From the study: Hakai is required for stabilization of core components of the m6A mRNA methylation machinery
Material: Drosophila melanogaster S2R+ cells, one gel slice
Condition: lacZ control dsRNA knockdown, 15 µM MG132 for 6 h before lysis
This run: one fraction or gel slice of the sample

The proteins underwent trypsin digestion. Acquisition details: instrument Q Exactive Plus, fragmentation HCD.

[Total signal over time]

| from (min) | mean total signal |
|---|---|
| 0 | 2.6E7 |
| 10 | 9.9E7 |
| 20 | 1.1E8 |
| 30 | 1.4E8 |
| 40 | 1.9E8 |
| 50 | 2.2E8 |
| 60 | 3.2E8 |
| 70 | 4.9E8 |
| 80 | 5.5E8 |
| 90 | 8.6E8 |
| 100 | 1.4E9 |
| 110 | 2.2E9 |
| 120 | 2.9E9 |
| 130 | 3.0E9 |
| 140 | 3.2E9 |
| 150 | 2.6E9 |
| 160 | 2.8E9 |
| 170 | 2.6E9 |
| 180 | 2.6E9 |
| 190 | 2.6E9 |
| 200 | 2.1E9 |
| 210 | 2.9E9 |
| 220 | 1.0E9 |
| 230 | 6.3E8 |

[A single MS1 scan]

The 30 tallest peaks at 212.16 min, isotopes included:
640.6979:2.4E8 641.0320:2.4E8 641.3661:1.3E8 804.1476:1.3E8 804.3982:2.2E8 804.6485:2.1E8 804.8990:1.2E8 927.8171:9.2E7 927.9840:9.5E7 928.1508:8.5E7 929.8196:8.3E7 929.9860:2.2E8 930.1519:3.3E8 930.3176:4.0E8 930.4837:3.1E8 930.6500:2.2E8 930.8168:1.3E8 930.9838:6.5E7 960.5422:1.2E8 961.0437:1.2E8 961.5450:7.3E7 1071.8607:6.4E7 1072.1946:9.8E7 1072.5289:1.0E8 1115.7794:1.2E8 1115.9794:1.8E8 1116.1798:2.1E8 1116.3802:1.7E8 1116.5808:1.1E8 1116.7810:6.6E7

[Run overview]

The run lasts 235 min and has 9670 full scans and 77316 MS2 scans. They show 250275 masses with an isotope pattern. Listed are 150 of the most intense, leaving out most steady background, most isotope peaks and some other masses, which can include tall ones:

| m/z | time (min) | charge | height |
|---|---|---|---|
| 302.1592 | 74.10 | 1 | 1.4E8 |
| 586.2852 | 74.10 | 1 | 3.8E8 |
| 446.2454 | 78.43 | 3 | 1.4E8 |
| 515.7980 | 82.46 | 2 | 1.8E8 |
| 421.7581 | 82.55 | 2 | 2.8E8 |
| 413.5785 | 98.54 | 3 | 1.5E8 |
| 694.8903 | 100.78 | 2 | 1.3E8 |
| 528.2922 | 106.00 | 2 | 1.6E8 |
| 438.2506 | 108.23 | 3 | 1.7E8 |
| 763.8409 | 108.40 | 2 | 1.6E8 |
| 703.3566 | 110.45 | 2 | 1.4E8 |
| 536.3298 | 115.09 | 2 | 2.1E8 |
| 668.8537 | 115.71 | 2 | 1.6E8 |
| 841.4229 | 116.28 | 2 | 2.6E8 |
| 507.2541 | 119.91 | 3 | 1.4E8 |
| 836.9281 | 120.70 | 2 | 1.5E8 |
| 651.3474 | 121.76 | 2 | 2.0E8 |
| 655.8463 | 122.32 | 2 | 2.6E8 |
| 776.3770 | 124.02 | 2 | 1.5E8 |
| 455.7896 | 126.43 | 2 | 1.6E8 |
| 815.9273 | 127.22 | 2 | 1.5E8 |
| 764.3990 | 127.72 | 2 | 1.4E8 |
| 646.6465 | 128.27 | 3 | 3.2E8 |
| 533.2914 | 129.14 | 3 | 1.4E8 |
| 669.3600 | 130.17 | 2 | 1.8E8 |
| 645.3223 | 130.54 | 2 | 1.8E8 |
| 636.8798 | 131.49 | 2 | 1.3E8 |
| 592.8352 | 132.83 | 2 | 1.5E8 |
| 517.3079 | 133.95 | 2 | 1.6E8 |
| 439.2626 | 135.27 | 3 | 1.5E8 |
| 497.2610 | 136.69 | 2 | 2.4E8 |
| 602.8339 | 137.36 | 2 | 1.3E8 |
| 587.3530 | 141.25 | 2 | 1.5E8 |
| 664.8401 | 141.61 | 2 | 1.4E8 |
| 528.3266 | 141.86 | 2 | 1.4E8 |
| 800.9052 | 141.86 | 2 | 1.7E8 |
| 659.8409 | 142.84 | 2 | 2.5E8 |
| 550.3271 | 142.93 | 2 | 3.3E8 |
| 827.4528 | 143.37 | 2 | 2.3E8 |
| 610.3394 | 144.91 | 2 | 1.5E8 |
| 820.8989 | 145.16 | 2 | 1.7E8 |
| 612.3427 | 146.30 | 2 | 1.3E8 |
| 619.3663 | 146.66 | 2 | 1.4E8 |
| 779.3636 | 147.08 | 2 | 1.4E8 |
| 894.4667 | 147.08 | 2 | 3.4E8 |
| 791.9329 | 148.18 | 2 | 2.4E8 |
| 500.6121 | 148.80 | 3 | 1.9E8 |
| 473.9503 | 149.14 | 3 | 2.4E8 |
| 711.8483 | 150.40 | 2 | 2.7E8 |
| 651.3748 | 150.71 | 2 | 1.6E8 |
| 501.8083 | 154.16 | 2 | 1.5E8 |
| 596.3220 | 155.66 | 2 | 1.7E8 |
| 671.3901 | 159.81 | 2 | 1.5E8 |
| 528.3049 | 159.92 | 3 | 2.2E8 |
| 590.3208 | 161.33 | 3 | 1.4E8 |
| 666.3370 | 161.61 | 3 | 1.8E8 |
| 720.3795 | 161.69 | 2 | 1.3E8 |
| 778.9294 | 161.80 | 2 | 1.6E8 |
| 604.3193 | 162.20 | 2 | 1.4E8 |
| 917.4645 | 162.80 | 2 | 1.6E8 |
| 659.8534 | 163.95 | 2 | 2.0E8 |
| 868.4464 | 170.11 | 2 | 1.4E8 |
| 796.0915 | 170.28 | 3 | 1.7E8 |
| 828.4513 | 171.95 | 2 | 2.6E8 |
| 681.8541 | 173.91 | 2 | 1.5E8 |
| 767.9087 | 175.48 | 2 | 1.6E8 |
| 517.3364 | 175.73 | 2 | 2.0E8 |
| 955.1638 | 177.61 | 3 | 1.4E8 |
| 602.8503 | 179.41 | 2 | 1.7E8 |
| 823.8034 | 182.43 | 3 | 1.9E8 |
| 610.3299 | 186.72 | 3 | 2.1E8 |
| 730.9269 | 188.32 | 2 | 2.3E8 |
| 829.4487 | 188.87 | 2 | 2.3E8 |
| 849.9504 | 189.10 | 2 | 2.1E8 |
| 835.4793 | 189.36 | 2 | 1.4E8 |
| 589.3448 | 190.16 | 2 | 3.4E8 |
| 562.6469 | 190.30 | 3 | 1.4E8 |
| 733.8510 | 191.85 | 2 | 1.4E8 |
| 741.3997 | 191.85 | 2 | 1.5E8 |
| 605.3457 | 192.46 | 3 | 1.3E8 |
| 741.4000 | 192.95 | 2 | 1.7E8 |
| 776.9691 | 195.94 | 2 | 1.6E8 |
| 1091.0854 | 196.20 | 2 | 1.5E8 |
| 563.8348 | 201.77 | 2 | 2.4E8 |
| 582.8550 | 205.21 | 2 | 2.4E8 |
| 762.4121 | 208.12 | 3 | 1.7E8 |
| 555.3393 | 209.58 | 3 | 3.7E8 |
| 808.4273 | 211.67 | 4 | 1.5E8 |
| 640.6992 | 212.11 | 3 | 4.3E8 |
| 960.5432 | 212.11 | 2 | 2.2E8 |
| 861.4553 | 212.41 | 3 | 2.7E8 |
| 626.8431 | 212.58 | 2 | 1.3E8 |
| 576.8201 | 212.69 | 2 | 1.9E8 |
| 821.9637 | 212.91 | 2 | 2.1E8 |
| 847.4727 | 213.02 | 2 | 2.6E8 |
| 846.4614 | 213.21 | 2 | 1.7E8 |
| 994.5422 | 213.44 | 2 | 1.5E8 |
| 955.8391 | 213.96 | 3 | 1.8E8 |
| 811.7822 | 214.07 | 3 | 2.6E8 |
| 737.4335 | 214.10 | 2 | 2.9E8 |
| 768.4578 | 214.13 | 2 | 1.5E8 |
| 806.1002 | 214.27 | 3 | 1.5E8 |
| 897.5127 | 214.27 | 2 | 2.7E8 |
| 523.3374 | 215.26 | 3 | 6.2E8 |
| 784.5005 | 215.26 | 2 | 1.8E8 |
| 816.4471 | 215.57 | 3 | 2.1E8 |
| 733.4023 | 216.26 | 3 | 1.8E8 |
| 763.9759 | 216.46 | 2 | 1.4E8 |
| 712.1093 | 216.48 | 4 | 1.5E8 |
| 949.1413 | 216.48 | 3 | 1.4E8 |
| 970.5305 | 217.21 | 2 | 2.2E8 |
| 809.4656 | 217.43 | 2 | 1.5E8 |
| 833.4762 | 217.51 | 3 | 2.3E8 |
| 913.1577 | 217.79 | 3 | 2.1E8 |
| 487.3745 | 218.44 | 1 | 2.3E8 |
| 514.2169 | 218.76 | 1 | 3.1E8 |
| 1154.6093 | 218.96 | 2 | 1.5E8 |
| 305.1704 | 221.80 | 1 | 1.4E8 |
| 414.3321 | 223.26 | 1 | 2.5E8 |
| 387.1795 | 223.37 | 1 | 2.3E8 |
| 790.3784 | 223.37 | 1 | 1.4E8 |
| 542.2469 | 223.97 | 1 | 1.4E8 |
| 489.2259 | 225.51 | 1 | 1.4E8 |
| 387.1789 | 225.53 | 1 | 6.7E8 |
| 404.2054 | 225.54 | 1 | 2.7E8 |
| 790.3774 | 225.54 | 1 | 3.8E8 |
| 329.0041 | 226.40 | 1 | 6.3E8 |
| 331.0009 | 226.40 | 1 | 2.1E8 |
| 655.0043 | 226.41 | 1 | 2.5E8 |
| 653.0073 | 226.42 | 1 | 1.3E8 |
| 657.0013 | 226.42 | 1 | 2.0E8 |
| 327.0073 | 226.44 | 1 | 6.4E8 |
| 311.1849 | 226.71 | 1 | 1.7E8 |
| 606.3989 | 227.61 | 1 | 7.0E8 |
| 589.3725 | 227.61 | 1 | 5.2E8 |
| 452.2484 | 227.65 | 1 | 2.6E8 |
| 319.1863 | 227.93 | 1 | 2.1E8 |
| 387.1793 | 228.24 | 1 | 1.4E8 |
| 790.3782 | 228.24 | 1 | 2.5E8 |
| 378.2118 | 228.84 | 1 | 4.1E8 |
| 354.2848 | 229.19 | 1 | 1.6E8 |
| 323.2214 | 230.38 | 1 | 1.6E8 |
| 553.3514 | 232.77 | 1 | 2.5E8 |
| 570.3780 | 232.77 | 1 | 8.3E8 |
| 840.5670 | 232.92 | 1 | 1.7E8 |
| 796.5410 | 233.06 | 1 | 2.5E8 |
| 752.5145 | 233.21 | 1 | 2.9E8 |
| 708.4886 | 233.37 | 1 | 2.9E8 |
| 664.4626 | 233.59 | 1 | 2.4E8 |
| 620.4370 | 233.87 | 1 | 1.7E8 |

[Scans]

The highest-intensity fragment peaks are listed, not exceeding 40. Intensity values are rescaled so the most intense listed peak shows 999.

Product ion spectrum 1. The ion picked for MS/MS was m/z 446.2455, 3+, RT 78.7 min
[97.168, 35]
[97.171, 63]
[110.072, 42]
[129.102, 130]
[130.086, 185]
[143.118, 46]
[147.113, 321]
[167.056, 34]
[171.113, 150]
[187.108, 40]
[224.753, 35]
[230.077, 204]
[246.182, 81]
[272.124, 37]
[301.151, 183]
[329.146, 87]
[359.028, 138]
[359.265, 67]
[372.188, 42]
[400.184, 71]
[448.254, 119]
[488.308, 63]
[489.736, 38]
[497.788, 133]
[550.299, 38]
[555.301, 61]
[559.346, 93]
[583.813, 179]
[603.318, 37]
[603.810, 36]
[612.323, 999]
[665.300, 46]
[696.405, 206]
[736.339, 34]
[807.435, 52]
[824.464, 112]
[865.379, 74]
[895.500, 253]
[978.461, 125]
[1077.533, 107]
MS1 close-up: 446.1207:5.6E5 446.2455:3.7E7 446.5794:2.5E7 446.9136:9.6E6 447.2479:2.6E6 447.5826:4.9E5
Peak identities: {"y1": 147.11, "y2": 246.18, "y3": 359.27, "y4": 488.31, "y5": 559.35, "y6": 696.41, "y7": 824.46, "y8": 895.50, "y8++": 448.25, "y9++": 497.79, "y10++": 555.30, "y11++": 583.81, "y12++": 612.32, "b2": 171.11, "b10": 978.46, "b10++": 489.74, "y1-H2O": 129.10, "y1-NH3": 130.09, "y7-NH3": 807.44, "y12-H2O++": 603.32, "y12-NH3++": 603.81, "a2": 143.12, "int(GGD)": 230.08, "int(GDV)": 272.12, "int(GGDV)": 329.15, "immonium H": 110.07}
Hits:
1. IGGDVAQHAELVK, probability 99%

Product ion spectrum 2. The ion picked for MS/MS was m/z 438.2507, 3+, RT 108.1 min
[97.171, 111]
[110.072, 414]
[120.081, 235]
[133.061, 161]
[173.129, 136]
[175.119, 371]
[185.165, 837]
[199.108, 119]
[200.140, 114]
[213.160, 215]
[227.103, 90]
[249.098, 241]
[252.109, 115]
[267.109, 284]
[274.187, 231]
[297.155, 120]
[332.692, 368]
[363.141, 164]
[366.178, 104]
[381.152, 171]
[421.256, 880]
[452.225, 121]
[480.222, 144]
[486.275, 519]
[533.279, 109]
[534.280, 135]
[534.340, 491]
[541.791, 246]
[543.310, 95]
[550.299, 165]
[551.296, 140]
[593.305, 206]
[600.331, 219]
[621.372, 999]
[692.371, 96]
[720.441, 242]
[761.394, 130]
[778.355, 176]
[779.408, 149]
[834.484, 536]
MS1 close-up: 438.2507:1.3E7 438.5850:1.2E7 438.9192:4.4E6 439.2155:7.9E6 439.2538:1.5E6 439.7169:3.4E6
Peak identities: {"y1": 175.12, "y2": 274.19, "y3": 421.26, "y4": 534.34, "y5": 621.37, "y6": 720.44, "y7": 834.48, "y8++": 486.28, "y10++": 600.33, "b2": 213.16, "b5": 593.31, "b5++": 297.16, "b6": 692.37, "b7": 779.41, "y9-H2O++": 541.79, "b7-H2O": 761.39, "a2": 185.17, "int(EH-H2O)": 249.10, "int(HN)": 252.11, "int(EH)": 267.11, "int(EHN-H2O)": 363.14, "int(VEH)": 366.18, "int(EHN)": 381.15, "int(VEHN)": 480.22, "immonium H": 110.07, "immonium F": 120.08}
Hits:
1. LVEHNVSIFVR, probability 99%

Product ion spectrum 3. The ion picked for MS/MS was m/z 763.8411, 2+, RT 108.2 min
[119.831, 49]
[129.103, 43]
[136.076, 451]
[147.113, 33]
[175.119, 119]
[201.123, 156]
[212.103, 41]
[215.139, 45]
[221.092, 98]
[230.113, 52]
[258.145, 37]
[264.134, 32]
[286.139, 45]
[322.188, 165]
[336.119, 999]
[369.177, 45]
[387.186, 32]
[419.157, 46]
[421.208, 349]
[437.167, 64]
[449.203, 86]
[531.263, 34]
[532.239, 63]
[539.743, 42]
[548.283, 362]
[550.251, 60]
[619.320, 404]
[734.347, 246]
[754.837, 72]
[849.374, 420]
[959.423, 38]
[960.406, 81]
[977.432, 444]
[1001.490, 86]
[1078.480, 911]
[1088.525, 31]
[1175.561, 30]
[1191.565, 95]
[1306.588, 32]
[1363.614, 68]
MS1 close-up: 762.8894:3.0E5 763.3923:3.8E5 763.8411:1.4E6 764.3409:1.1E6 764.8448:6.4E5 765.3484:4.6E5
Peak identities: {"y1": 175.12, "y2": 322.19, "y4": 548.28, "y5": 619.32, "y6": 734.35, "y7": 849.37, "y8": 977.43, "y9": 1078.48, "y9++": 539.74, "y10": 1191.57, "y11": 1306.59, "y12": 1363.61, "b2": 221.09, "b3": 336.12, "b4": 449.20, "b5": 550.25, "y8-H2O": 959.42, "y8-NH3": 960.41, "b5-H2O": 532.24, "a4": 421.21, "prec-H2O++": 754.84, "int(TQ-H2O)": 212.10, "int(IT)": 215.14, "int(TQ)": 230.11, "int(GDI)": 286.14, "int(GDIT)": 387.19, "immonium Y": 136.08}
Hits:
1. YGDITQDDAPEFR, probability 99%

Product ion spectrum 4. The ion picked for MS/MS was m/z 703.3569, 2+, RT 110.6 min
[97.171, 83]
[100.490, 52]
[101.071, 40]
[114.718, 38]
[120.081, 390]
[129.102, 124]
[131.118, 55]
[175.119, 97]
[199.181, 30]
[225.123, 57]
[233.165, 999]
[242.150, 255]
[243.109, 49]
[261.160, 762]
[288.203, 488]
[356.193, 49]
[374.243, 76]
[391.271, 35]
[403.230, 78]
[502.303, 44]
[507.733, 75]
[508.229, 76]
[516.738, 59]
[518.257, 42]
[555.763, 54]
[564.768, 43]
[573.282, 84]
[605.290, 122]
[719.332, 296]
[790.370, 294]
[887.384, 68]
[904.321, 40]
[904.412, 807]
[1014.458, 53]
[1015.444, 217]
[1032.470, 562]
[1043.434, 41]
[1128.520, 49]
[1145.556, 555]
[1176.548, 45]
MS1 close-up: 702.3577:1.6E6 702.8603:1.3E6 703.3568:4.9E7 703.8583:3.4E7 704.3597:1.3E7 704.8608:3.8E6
Peak identities: {"y1": 175.12, "y2": 288.20, "y3": 403.23, "y4": 518.26, "y5": 605.29, "y6": 719.33, "y7": 790.37, "y8": 904.41, "y9": 1032.47, "y9++": 516.74, "y10": 1145.56, "y10++": 573.28, "b2": 261.16, "b3": 374.24, "b4": 502.30, "y8-NH3": 887.38, "y9-H2O": 1014.46, "y9-NH3": 1015.44, "y9-H2O++": 507.73, "y9-NH3++": 508.23, "y10-NH3": 1128.52, "y10-NH3++": 564.77, "a2": 233.17, "int(IQ)": 242.15, "int(QN)": 243.11, "int(IQN)": 356.19, "immonium Q": 101.07, "immonium F": 120.08}
Hits:
1. FIIQNANSDDLR, probability 99%

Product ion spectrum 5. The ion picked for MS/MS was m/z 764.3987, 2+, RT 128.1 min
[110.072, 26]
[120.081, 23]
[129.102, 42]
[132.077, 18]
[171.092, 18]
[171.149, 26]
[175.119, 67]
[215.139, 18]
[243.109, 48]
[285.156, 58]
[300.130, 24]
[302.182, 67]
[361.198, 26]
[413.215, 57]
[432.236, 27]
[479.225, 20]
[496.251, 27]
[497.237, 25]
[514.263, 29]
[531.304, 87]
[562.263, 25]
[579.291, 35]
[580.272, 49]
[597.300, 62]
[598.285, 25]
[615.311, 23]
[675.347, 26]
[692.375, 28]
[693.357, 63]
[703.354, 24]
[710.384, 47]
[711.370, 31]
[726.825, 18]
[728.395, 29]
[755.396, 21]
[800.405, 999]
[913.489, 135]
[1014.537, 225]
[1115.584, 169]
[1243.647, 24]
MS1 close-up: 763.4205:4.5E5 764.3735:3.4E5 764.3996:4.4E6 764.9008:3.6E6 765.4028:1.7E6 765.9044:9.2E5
Peak identities: {"y1": 175.12, "y2": 361.20, "y3": 432.24, "y4": 531.30, "y6": 703.35, "y7": 800.41, "y8": 913.49, "y9": 1014.54, "y10": 1115.58, "y11": 1243.65, "b3": 285.16, "b4": 413.22, "b5": 514.26, "b6": 615.31, "b7": 728.40, "b5-H2O": 496.25, "b5-NH3": 497.24, "b6-H2O": 597.30, "b6-NH3": 598.29, "b7-H2O": 710.38, "b7-NH3": 711.37, "prec-H2O++": 755.40, "int(TI)": 215.14, "int(NQ)": 243.11, "int(GNQ)": 300.13}
Hits:
1. LGNQTTIPGDVAWR, probability 99%

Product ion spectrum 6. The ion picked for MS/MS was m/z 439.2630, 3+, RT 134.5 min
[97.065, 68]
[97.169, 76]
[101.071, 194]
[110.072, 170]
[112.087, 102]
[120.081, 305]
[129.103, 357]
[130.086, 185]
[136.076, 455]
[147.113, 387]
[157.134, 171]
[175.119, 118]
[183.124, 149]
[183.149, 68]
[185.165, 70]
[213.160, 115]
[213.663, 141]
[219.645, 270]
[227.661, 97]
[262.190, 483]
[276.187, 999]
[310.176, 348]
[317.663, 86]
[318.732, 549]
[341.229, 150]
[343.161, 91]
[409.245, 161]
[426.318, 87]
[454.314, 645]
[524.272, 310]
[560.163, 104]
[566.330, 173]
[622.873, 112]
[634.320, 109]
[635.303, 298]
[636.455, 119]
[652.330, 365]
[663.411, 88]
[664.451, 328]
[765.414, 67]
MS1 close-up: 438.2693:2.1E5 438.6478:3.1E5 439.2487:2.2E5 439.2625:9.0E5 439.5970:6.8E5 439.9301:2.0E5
Peak identities: {"y1": 147.11, "y2": 310.18, "y3": 409.25, "y4": 524.27, "y5": 652.33, "y6": 765.41, "y9++": 566.33, "y10++": 622.87, "b3": 341.23, "b4": 454.31, "b4++": 227.66, "b5++": 276.19, "b6": 664.45, "y1-H2O": 129.10, "y1-NH3": 130.09, "y5-H2O": 634.32, "y5-NH3": 635.30, "y5-H2O++": 317.66, "a2": 157.13, "a4": 426.32, "a6": 636.46, "int(QDV)": 343.16, "immonium Q": 101.07, "immonium R-NH3": 112.09, "immonium Y": 136.08}
Hits:
1. ALRLPLQDVYK, probability 99%

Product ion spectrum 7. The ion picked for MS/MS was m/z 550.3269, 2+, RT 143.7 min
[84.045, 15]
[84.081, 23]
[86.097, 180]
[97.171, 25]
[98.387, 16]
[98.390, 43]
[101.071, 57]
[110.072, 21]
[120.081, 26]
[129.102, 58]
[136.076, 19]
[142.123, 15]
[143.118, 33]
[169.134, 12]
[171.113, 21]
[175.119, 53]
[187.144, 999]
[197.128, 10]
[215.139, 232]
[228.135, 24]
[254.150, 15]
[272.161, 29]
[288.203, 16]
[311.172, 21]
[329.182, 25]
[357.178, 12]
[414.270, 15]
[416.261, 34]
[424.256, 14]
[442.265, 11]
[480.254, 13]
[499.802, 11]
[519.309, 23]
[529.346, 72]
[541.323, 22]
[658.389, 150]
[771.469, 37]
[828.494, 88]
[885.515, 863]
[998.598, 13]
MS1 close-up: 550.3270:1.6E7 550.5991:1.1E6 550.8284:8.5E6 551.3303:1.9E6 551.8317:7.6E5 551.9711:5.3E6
Peak identities: {"y1": 175.12, "y2": 288.20, "y3": 416.26, "y4": 529.35, "y5": 658.39, "y6": 771.47, "y7": 828.49, "y8": 885.52, "y9": 998.60, "y9++": 499.80, "b2": 215.14, "b3": 272.16, "b4": 329.18, "b5": 442.27, "b2-H2O": 197.13, "b3-H2O": 254.15, "b4-H2O": 311.17, "b5-H2O": 424.26, "a2": 187.14, "a5": 414.27, "prec-H2O++": 541.32, "int(LG-CO)": 143.12, "int(LG)": 171.11, "int(LGG)": 228.14, "int(GGLE)": 357.18, "immonium E-H2O": 84.05, "immonium L/I": 86.10, "immonium Q": 101.07}
Hits:
1. TLGGLEIQLR, probability 99%

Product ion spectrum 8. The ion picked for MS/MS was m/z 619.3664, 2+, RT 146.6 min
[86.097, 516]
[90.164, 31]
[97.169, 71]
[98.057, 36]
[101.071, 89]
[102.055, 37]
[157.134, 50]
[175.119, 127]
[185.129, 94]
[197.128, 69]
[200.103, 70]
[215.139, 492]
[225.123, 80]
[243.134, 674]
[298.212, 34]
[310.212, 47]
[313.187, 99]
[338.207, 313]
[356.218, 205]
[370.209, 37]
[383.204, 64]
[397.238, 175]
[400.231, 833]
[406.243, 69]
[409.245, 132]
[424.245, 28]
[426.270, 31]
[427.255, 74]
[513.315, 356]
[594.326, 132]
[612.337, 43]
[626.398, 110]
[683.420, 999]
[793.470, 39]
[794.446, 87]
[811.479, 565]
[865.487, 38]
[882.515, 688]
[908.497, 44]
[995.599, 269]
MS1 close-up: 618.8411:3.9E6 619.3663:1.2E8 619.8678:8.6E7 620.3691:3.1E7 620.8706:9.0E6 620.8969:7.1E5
Peak identities: {"y1": 175.12, "y3": 400.23, "y4": 513.32, "y5": 626.40, "y6": 683.42, "y7": 811.48, "y7++": 406.24, "y8": 882.52, "y9": 995.60, "b2": 243.13, "b3": 356.22, "b4": 427.26, "b6": 612.34, "y3-NH3": 383.20, "y7-NH3": 794.45, "y8-NH3": 865.49, "b2-H2O": 225.12, "b3-H2O": 338.21, "b4-H2O": 409.25, "b6-H2O": 594.33, "a1": 102.06, "a2": 215.14, "int(LA-CO)": 157.13, "int(LA)": 185.13, "int(AQ)": 200.10, "int(LLA)": 298.21, "int(LAQ)": 313.19, "int(LAQG)": 370.21, "int(LLAQ)": 426.27, "immonium L/I": 86.10, "immonium Q": 101.07}
Hits:
1. ELLAQGLLPQR, probability 99%

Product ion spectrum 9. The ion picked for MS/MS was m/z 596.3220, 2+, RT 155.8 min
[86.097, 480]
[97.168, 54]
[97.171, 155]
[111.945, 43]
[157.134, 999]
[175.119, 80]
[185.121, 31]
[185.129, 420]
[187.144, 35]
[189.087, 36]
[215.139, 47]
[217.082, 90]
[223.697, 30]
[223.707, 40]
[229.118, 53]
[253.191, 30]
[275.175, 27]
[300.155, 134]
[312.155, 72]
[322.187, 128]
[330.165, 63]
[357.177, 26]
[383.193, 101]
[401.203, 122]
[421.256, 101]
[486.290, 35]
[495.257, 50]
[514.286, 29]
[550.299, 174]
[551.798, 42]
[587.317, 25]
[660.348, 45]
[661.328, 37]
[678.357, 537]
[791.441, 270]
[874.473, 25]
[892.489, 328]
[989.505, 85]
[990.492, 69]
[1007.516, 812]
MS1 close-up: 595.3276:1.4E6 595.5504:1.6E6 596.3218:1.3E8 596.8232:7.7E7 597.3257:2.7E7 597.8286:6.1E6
Peak identities: {"y1": 175.12, "y2": 322.19, "y3": 421.26, "y4": 550.30, "y5": 678.36, "y6": 791.44, "y7": 892.49, "y8": 1007.52, "b2": 185.13, "b3": 300.16, "b4": 401.20, "b5": 514.29, "y5-H2O": 660.35, "y5-NH3": 661.33, "y7-H2O": 874.47, "y8-H2O": 989.51, "y8-NH3": 990.49, "y8-H2O++": 495.26, "y9-H2O++": 551.80, "b4-H2O": 383.19, "a2": 157.13, "a5": 486.29, "prec-H2O++": 587.32, "int(TL-CO)": 187.14, "int(DT-CO)": 189.09, "int(TL)": 215.14, "int(DT)": 217.08, "int(LD)": 229.12, "int(LDT-H2O)": 312.16, "int(LDT)": 330.17, "int(QEV)": 357.18, "immonium L/I": 86.10}
Hits:
1. ALDTLQEVFR, probability 99%

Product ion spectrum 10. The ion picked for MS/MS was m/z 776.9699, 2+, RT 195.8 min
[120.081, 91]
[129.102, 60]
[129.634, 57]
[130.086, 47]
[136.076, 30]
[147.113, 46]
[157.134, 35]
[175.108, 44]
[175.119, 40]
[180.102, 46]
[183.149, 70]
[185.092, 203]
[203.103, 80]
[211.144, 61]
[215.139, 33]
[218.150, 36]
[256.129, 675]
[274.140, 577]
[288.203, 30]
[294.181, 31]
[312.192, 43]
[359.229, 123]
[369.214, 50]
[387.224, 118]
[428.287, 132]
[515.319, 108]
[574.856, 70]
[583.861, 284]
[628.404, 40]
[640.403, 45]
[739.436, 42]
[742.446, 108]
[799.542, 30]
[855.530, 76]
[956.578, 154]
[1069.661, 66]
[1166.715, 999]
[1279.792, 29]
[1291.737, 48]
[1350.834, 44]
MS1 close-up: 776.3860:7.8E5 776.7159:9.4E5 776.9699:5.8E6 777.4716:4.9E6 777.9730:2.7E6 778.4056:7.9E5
Peak identities: {"y1": 147.11, "y2": 218.15, "y4": 428.29, "y5": 515.32, "y6": 628.40, "y7": 742.45, "y8": 855.53, "y9": 956.58, "y10": 1069.66, "y11": 1166.72, "y11++": 583.86, "y12": 1279.79, "y12++": 640.40, "y13": 1350.83, "b2": 203.10, "b3": 274.14, "b4": 387.22, "y1-H2O": 129.10, "y1-NH3": 130.09, "y11-H2O++": 574.86, "b2-H2O": 185.09, "b3-H2O": 256.13, "b4-H2O": 369.21, "a2": 175.11, "a4": 359.23, "int(LP-CO)": 183.15, "int(LP)": 211.14, "int(LT)": 215.14, "int(PLT-H2O)": 294.18, "int(PLT)": 312.19}
Hits:
1. TTALPLTLNISPLAK, probability 99%

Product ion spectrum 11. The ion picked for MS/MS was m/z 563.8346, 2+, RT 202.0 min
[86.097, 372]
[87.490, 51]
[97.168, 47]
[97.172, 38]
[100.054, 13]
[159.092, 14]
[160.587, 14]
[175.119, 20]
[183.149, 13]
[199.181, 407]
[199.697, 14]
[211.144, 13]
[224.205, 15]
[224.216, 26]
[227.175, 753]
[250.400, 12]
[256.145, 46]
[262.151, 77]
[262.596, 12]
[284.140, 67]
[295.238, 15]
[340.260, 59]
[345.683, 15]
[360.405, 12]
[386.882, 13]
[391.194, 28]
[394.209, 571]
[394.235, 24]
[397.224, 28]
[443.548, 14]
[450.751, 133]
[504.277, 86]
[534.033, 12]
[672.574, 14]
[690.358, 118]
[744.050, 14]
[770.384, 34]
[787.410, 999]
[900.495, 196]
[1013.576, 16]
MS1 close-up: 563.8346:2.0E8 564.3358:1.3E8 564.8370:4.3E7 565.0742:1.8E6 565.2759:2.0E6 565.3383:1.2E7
Peak identities: {"y1": 175.12, "y2": 262.15, "y3": 391.19, "y4": 504.28, "y5": 690.36, "y5++": 345.68, "y6": 787.41, "y6++": 394.21, "y7": 900.50, "y7++": 450.75, "y8": 1013.58, "b2": 227.18, "b3": 340.26, "y6-NH3": 770.38, "a2": 199.18, "int(LP-CO)": 183.15, "int(LP)": 211.14, "int(PW-CO)": 256.15, "int(PW)": 284.14, "int(LPW)": 397.22, "immonium L/I": 86.10, "immonium W": 159.09}
Hits:
1. LLLPWLESR, probability 99%

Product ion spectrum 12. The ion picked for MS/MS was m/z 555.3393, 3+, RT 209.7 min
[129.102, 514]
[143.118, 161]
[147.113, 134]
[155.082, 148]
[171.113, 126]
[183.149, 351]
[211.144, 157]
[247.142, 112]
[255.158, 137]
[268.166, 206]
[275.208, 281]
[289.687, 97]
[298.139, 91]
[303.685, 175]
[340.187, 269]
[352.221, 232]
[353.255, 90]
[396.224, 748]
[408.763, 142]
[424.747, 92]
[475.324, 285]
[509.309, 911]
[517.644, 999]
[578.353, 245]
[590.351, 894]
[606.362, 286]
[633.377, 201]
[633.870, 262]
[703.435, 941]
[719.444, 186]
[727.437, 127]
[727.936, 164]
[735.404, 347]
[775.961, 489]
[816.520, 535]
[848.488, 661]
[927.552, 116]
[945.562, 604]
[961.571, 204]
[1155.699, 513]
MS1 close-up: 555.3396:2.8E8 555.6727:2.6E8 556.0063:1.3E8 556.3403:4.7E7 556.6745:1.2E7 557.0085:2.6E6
Peak identities: {"y1": 147.11, "y2": 275.21, "y4": 475.32, "y5": 590.35, "y6": 703.44, "y6++": 352.22, "y7": 816.52, "y7++": 408.76, "y8": 945.56, "y10": 1155.70, "y10++": 578.35, "y13++": 727.44, "y14++": 775.96, "y14+++": 517.64, "b2": 211.14, "b3": 268.17, "b5": 509.31, "b6": 606.36, "b7": 719.44, "b8": 848.49, "b9": 961.57, "y1-H2O": 129.10, "y8-H2O": 927.55, "y11-H2O++": 633.38, "y11-NH3++": 633.87, "a2": 183.15, "int(GI-CO)": 143.12, "int(PG)": 155.08, "int(GI)": 171.11, "int(PLE)": 340.19, "int(PGIQ)": 396.22, "y13++ isotope": 727.94}
Hits:
1. LPGIQPLEILDSIKK, probability 99%

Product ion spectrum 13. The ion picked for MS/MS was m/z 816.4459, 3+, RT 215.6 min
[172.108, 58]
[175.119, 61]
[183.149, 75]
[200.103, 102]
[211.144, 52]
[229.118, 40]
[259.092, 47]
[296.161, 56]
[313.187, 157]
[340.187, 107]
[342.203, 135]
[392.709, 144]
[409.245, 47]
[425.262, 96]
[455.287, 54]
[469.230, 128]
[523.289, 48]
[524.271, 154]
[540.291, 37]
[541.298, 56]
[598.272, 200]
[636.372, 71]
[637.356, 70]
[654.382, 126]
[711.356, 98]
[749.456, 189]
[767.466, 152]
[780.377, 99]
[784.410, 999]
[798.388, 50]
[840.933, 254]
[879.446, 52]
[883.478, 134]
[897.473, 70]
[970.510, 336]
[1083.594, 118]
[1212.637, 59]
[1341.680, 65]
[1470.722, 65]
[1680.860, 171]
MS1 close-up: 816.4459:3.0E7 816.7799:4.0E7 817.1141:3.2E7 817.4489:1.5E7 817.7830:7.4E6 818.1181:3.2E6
Peak identities: {"y1": 175.12, "y3": 425.26, "y4": 540.29, "y6": 784.41, "y6++": 392.71, "y7": 883.48, "y8": 970.51, "y9": 1083.59, "y10": 1212.64, "y11": 1341.68, "y12": 1470.72, "y14": 1680.86, "y14++": 840.93, "y15++": 897.47, "b2": 200.10, "b3": 313.19, "b5": 541.30, "b6": 654.38, "b7": 767.47, "b3-NH3": 296.16, "b4-NH3": 409.25, "b5-H2O": 523.29, "b5-NH3": 524.27, "b6-H2O": 636.37, "b6-NH3": 637.36, "b7-H2O": 749.46, "a2": 172.11, "int(IP-CO)": 183.15, "int(IP)": 211.14, "int(LD)": 229.12, "int(EE)": 259.09, "int(PIE)": 340.19, "int(LLD)": 342.20, "int(LLDL)": 455.29, "int(PIEE)": 469.23, "int(PIEEE)": 598.27, "int(PIEEEL)": 711.36}
Hits:
1. QALLDLIPIEEELSVPFDLHR, probability 99%

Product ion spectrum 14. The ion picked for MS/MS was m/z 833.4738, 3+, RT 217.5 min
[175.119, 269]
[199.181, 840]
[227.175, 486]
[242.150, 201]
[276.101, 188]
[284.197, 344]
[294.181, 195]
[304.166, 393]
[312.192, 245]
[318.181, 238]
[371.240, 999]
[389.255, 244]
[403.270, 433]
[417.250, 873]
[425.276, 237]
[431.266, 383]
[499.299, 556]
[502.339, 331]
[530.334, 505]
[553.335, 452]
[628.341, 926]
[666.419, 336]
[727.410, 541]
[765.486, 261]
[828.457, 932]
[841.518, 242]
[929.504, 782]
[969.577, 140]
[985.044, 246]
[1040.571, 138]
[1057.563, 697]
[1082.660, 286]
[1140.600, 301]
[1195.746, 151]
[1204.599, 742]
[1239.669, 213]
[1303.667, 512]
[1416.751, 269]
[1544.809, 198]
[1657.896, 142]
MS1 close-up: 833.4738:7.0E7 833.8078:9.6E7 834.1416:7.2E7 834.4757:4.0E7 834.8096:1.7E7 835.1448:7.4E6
Peak identities: {"y1": 175.12, "y3": 371.24, "y4": 499.30, "y5": 628.34, "y6": 727.41, "y7": 828.46, "y8": 929.50, "y9": 1057.56, "y10": 1204.60, "y11": 1303.67, "y12": 1416.75, "y13": 1544.81, "y14": 1657.90, "y17++": 985.04, "b2": 227.18, "b3": 284.20, "b4": 431.27, "b5": 530.33, "b8": 841.52, "b10": 1082.66, "b11": 1195.75, "y10-CH4SO": 1140.60, "y11-CH4SO": 1239.67, "a2": 199.18, "a4": 403.27, "a5": 502.34, "int(LQ)": 242.15, "int(M[Oxidation]Q)": 276.10, "int(PTI-H2O)": 294.18, "int(GFV)": 304.17, "int(PTI)": 312.19, "int(IGF)": 318.18, "int(IGFV)": 417.25, "int(PTIL)": 425.28, "int(PTILQ)": 553.34, "int(PTILQI)": 666.42}
Hits:
1. IIGFVPTILQIVM[Oxidation]QTTVEQPVR, probability 99%

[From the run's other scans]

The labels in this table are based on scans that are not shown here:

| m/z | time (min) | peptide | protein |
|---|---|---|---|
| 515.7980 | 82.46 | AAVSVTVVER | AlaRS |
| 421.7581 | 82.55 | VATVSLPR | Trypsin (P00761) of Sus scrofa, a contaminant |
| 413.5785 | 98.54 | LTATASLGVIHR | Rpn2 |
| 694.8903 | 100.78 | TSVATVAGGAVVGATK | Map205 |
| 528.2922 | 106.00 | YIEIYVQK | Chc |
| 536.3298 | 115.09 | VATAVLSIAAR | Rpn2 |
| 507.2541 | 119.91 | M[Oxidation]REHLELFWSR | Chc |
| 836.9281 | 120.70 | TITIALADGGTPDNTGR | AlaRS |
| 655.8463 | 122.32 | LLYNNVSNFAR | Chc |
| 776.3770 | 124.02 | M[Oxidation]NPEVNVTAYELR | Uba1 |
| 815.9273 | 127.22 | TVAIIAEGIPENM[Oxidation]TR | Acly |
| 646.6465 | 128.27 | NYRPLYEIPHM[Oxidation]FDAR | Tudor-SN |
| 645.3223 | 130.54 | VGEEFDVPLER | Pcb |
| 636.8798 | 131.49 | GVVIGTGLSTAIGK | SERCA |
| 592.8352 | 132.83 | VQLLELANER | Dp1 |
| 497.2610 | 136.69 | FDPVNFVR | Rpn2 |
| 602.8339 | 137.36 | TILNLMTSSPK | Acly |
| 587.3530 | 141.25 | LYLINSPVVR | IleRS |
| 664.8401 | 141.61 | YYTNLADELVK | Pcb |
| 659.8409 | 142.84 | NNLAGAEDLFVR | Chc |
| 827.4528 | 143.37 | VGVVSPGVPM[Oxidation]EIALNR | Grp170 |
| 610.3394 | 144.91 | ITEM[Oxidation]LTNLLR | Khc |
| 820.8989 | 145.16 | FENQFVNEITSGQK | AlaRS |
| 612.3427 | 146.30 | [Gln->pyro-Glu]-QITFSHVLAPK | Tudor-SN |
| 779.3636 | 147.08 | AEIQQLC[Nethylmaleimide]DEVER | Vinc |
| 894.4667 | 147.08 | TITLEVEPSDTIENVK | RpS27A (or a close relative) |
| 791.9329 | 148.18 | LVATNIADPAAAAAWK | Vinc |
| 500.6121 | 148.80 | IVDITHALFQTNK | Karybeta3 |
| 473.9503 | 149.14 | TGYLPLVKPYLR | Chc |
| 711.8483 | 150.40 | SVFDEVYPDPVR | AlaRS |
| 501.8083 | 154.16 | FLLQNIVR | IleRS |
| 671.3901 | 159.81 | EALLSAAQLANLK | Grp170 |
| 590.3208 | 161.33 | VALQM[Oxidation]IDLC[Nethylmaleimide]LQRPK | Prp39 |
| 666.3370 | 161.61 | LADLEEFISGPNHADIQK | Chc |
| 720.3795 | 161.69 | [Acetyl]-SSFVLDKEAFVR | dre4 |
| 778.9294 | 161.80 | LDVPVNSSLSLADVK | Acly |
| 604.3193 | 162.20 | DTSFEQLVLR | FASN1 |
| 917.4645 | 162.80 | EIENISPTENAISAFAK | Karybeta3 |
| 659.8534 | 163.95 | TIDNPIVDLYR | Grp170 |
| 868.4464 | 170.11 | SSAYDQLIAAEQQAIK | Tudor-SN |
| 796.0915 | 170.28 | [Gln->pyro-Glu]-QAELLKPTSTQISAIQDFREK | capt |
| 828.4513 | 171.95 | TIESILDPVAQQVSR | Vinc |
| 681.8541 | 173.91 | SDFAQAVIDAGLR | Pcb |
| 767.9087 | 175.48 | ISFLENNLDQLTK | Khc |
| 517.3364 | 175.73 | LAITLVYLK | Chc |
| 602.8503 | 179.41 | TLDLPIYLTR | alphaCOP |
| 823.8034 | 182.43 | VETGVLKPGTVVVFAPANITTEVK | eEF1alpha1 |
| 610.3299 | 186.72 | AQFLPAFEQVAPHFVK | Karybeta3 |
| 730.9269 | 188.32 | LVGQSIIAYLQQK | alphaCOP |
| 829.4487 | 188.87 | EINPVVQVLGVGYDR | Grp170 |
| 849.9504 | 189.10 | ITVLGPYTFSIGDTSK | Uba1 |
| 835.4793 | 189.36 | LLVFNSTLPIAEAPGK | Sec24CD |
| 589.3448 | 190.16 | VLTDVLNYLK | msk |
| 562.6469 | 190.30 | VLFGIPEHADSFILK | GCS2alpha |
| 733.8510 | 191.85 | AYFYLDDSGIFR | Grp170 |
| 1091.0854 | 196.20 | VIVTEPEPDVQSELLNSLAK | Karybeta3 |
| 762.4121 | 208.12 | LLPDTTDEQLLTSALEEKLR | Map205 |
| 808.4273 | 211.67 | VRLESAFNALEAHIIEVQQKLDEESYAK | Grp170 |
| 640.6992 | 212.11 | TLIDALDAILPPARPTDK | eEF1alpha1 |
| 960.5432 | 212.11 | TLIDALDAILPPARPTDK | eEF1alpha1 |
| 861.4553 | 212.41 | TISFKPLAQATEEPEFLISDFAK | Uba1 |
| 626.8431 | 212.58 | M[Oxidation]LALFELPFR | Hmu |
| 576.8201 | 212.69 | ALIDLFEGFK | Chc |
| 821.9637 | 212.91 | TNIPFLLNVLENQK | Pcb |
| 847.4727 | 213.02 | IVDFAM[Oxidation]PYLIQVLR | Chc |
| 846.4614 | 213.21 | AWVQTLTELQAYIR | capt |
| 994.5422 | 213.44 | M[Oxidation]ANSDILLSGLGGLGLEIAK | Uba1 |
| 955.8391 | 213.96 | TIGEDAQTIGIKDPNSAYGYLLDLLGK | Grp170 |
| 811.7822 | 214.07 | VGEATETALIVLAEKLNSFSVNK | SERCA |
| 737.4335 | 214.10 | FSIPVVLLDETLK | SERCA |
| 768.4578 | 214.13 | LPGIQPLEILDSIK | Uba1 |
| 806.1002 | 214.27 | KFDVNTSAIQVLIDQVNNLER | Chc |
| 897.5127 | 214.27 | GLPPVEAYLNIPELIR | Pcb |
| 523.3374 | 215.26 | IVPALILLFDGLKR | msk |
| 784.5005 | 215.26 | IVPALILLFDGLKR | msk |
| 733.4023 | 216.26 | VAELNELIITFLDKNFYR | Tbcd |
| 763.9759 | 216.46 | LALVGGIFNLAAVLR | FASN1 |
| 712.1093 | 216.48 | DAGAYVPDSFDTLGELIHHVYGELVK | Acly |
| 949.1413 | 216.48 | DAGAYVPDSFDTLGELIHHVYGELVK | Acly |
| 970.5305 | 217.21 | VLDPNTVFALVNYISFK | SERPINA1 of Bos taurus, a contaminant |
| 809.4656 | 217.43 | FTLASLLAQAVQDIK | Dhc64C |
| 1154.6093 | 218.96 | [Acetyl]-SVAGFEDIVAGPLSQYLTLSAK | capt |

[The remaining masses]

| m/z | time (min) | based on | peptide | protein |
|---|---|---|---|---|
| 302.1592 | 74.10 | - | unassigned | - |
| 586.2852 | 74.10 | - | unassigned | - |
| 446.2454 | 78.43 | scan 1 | IGGDVAQHAELVK | capt |
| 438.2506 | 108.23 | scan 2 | LVEHNVSIFVR | Acly |
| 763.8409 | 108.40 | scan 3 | YGDITQDDAPEFR | Tudor-SN |
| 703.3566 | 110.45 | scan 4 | FIIQNANSDDLR | Karybeta3 |
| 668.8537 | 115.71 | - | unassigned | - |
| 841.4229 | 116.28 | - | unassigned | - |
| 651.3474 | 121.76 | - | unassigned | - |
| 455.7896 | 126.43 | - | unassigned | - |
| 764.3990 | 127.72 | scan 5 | LGNQTTIPGDVAWR | AlaRS |
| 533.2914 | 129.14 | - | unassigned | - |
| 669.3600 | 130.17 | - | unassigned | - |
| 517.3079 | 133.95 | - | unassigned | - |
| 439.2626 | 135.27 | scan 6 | ALRLPLQDVYK | eEF1alpha1 |
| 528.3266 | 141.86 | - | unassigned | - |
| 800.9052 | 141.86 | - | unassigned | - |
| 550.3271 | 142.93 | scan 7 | TLGGLEIQLR | Grp170 |
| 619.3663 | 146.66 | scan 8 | ELLAQGLLPQR | eIF3c |
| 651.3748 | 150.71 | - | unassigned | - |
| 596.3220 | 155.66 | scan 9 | ALDTLQEVFR | eIF3a |
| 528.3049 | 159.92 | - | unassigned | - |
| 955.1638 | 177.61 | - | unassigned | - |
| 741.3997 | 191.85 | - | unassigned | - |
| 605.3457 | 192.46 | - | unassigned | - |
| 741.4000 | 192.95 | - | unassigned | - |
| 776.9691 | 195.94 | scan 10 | TTALPLTLNISPLAK | Sec24CD |
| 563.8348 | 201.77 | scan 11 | LLLPWLESR | Chc |
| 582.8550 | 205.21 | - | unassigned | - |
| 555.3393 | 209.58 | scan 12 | LPGIQPLEILDSIKK | Uba1 |
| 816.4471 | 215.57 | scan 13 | QALLDLIPIEEELSVPFDLHR | Dp1 |
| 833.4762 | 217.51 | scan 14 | IIGFVPTILQIVM[Oxidation]QTTVEQPVR | msk |
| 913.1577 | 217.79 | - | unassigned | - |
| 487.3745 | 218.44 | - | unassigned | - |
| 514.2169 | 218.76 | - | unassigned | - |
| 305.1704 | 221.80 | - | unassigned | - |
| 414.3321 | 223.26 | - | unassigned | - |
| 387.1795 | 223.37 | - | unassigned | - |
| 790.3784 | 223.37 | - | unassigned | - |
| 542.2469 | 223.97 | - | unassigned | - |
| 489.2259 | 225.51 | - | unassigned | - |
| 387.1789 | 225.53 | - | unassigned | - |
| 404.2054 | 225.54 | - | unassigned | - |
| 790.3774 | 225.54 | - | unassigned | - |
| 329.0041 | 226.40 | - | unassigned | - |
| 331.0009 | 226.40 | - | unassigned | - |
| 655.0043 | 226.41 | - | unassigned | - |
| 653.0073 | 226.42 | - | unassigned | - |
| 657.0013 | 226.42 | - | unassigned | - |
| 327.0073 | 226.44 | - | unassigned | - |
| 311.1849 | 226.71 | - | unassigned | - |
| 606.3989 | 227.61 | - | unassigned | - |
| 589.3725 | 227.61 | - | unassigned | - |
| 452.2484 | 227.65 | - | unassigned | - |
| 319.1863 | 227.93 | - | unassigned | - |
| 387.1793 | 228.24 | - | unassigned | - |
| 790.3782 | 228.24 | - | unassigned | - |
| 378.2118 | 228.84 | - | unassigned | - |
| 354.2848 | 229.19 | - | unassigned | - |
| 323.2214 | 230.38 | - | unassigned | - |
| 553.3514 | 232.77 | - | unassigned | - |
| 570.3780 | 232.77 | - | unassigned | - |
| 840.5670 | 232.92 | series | probably an ethoxylated polymer, in a series 44.026 Da apart in neutral mass | - |
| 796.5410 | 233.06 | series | probably an ethoxylated polymer, in a series 44.026 Da apart in neutral mass | - |
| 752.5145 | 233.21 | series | probably an ethoxylated polymer, in a series 44.026 Da apart in neutral mass | - |
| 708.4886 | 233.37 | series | probably an ethoxylated polymer, in a series 44.026 Da apart in neutral mass | - |
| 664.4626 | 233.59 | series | probably an ethoxylated polymer, in a series 44.026 Da apart in neutral mass | - |
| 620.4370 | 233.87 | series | probably an ethoxylated polymer, in a series 44.026 Da apart in neutral mass | - |

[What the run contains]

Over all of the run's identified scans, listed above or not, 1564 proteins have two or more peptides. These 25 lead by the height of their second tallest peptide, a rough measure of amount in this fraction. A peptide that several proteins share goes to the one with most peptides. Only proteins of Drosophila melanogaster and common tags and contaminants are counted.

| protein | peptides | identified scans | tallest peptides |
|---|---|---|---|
| GH01576p (msk, Q86NK4) | 63 | 277 | 6.2E8 3.4E8 2.3E8 |
| E1 ubiquitin-activating enzyme (Uba1, Q8T0L3) | 95 | 436 | 3.7E8 2.7E8 2.1E8 |
| Clathrin heavy chain (Chc, P29742) | 138 | 535 | 2.6E8 2.6E8 2.5E8 |
| Calcium-transporting ATPase sarcoplasmic/endoplasmic reticulum type (SERCA, P22700) | 63 | 166 | 2.9E8 2.6E8 1.3E8 |
| Vinculin (Vinc, O46037) | 106 | 400 | 2.6E8 2.4E8 1.4E8 |
| Hypoxia up-regulated protein 1 (Grp170, O46067) | 89 | 341 | 3.3E8 2.3E8 2.3E8 |
| Pyruvate carboxylase (Pcb, Q0E9E2) | 103 | 336 | 2.7E8 2.1E8 1.8E8 |
| 26S proteasome non-ATPase regulatory subunit 1 (Rpn2, Q9V3P6) | 80 | 277 | 2.4E8 2.1E8 1.5E8 |
| FI07923p (Karybeta3, Q9VN44) | 62 | 283 | 2.1E8 1.9E8 1.6E8 |
| Elongation factor 1-alpha 1 (eEF1alpha1, P08736) | 39 | 160 | 2.2E8 1.9E8 1.5E8 |
| Alanine--tRNA ligase, cytoplasmic (AlaRS, Q9VLM8) | 85 | 353 | 2.7E8 1.8E8 1.7E8 |
| Coatomer subunit alpha (alphaCOP, Q9W0B8) | 107 | 354 | 2.3E8 1.7E8 1.2E8 |
| Adenylyl cyclase-associated protein (capt, Q9VPX6) | 37 | 237 | 1.7E8 1.7E8 1.5E8 |
| Staphylococcal nuclease domain-containing protein 1 (Tudor-SN, Q9W0S7) | 109 | 397 | 3.2E8 1.6E8 1.4E8 |
| ATP-citrate synthase (Acly, Q7KN85) | 94 | 388 | 1.7E8 1.6E8 1.5E8 |
| Dodeca-satellite-binding protein 1, isoform A (Dp1, Q7KN75) | 121 | 354 | 2.1E8 1.5E8 1.0E8 |
| Kinesin heavy chain (Khc, P17210) | 109 | 321 | 1.6E8 1.5E8 1.3E8 |
| Isoleucine--tRNA ligase, cytoplasmic (IleRS, Q8MSW0) | 105 | 226 | 1.5E8 1.5E8 1.2E8 |
| Ubiquitin-ribosomal protein eS31 fusion protein (RpS27A, P15357) | 10 | 67 | 3.4E8 1.5E8 4.5E7 |
| Fatty acid synthase (FASN1, B7Z001) | 169 | 443 | 1.4E8 1.4E8 1.2E8 |
| Secretory 24CD, isoform C (Sec24CD, M9PC99) | 53 | 172 | 1.6E8 1.4E8 1.3E8 |
| 205 kDa microtubule-associated protein (Map205, P23226) | 58 | 142 | 1.7E8 1.3E8 8.4E7 |
| Filamin-A (cher, Q9VEN1) | 179 | 555 | 1.2E8 1.2E8 1.1E8 |
| Eukaryotic translation initiation factor 3 subunit A (eIF3a, Q9VN25) | 127 | 355 | 1.7E8 1.2E8 1.0E8 |
| Uncharacterized protein, isoform C (Dmel\CG30122, E1JGL8) | 67 | 149 | 1.1E8 1.1E8 5.3E7 |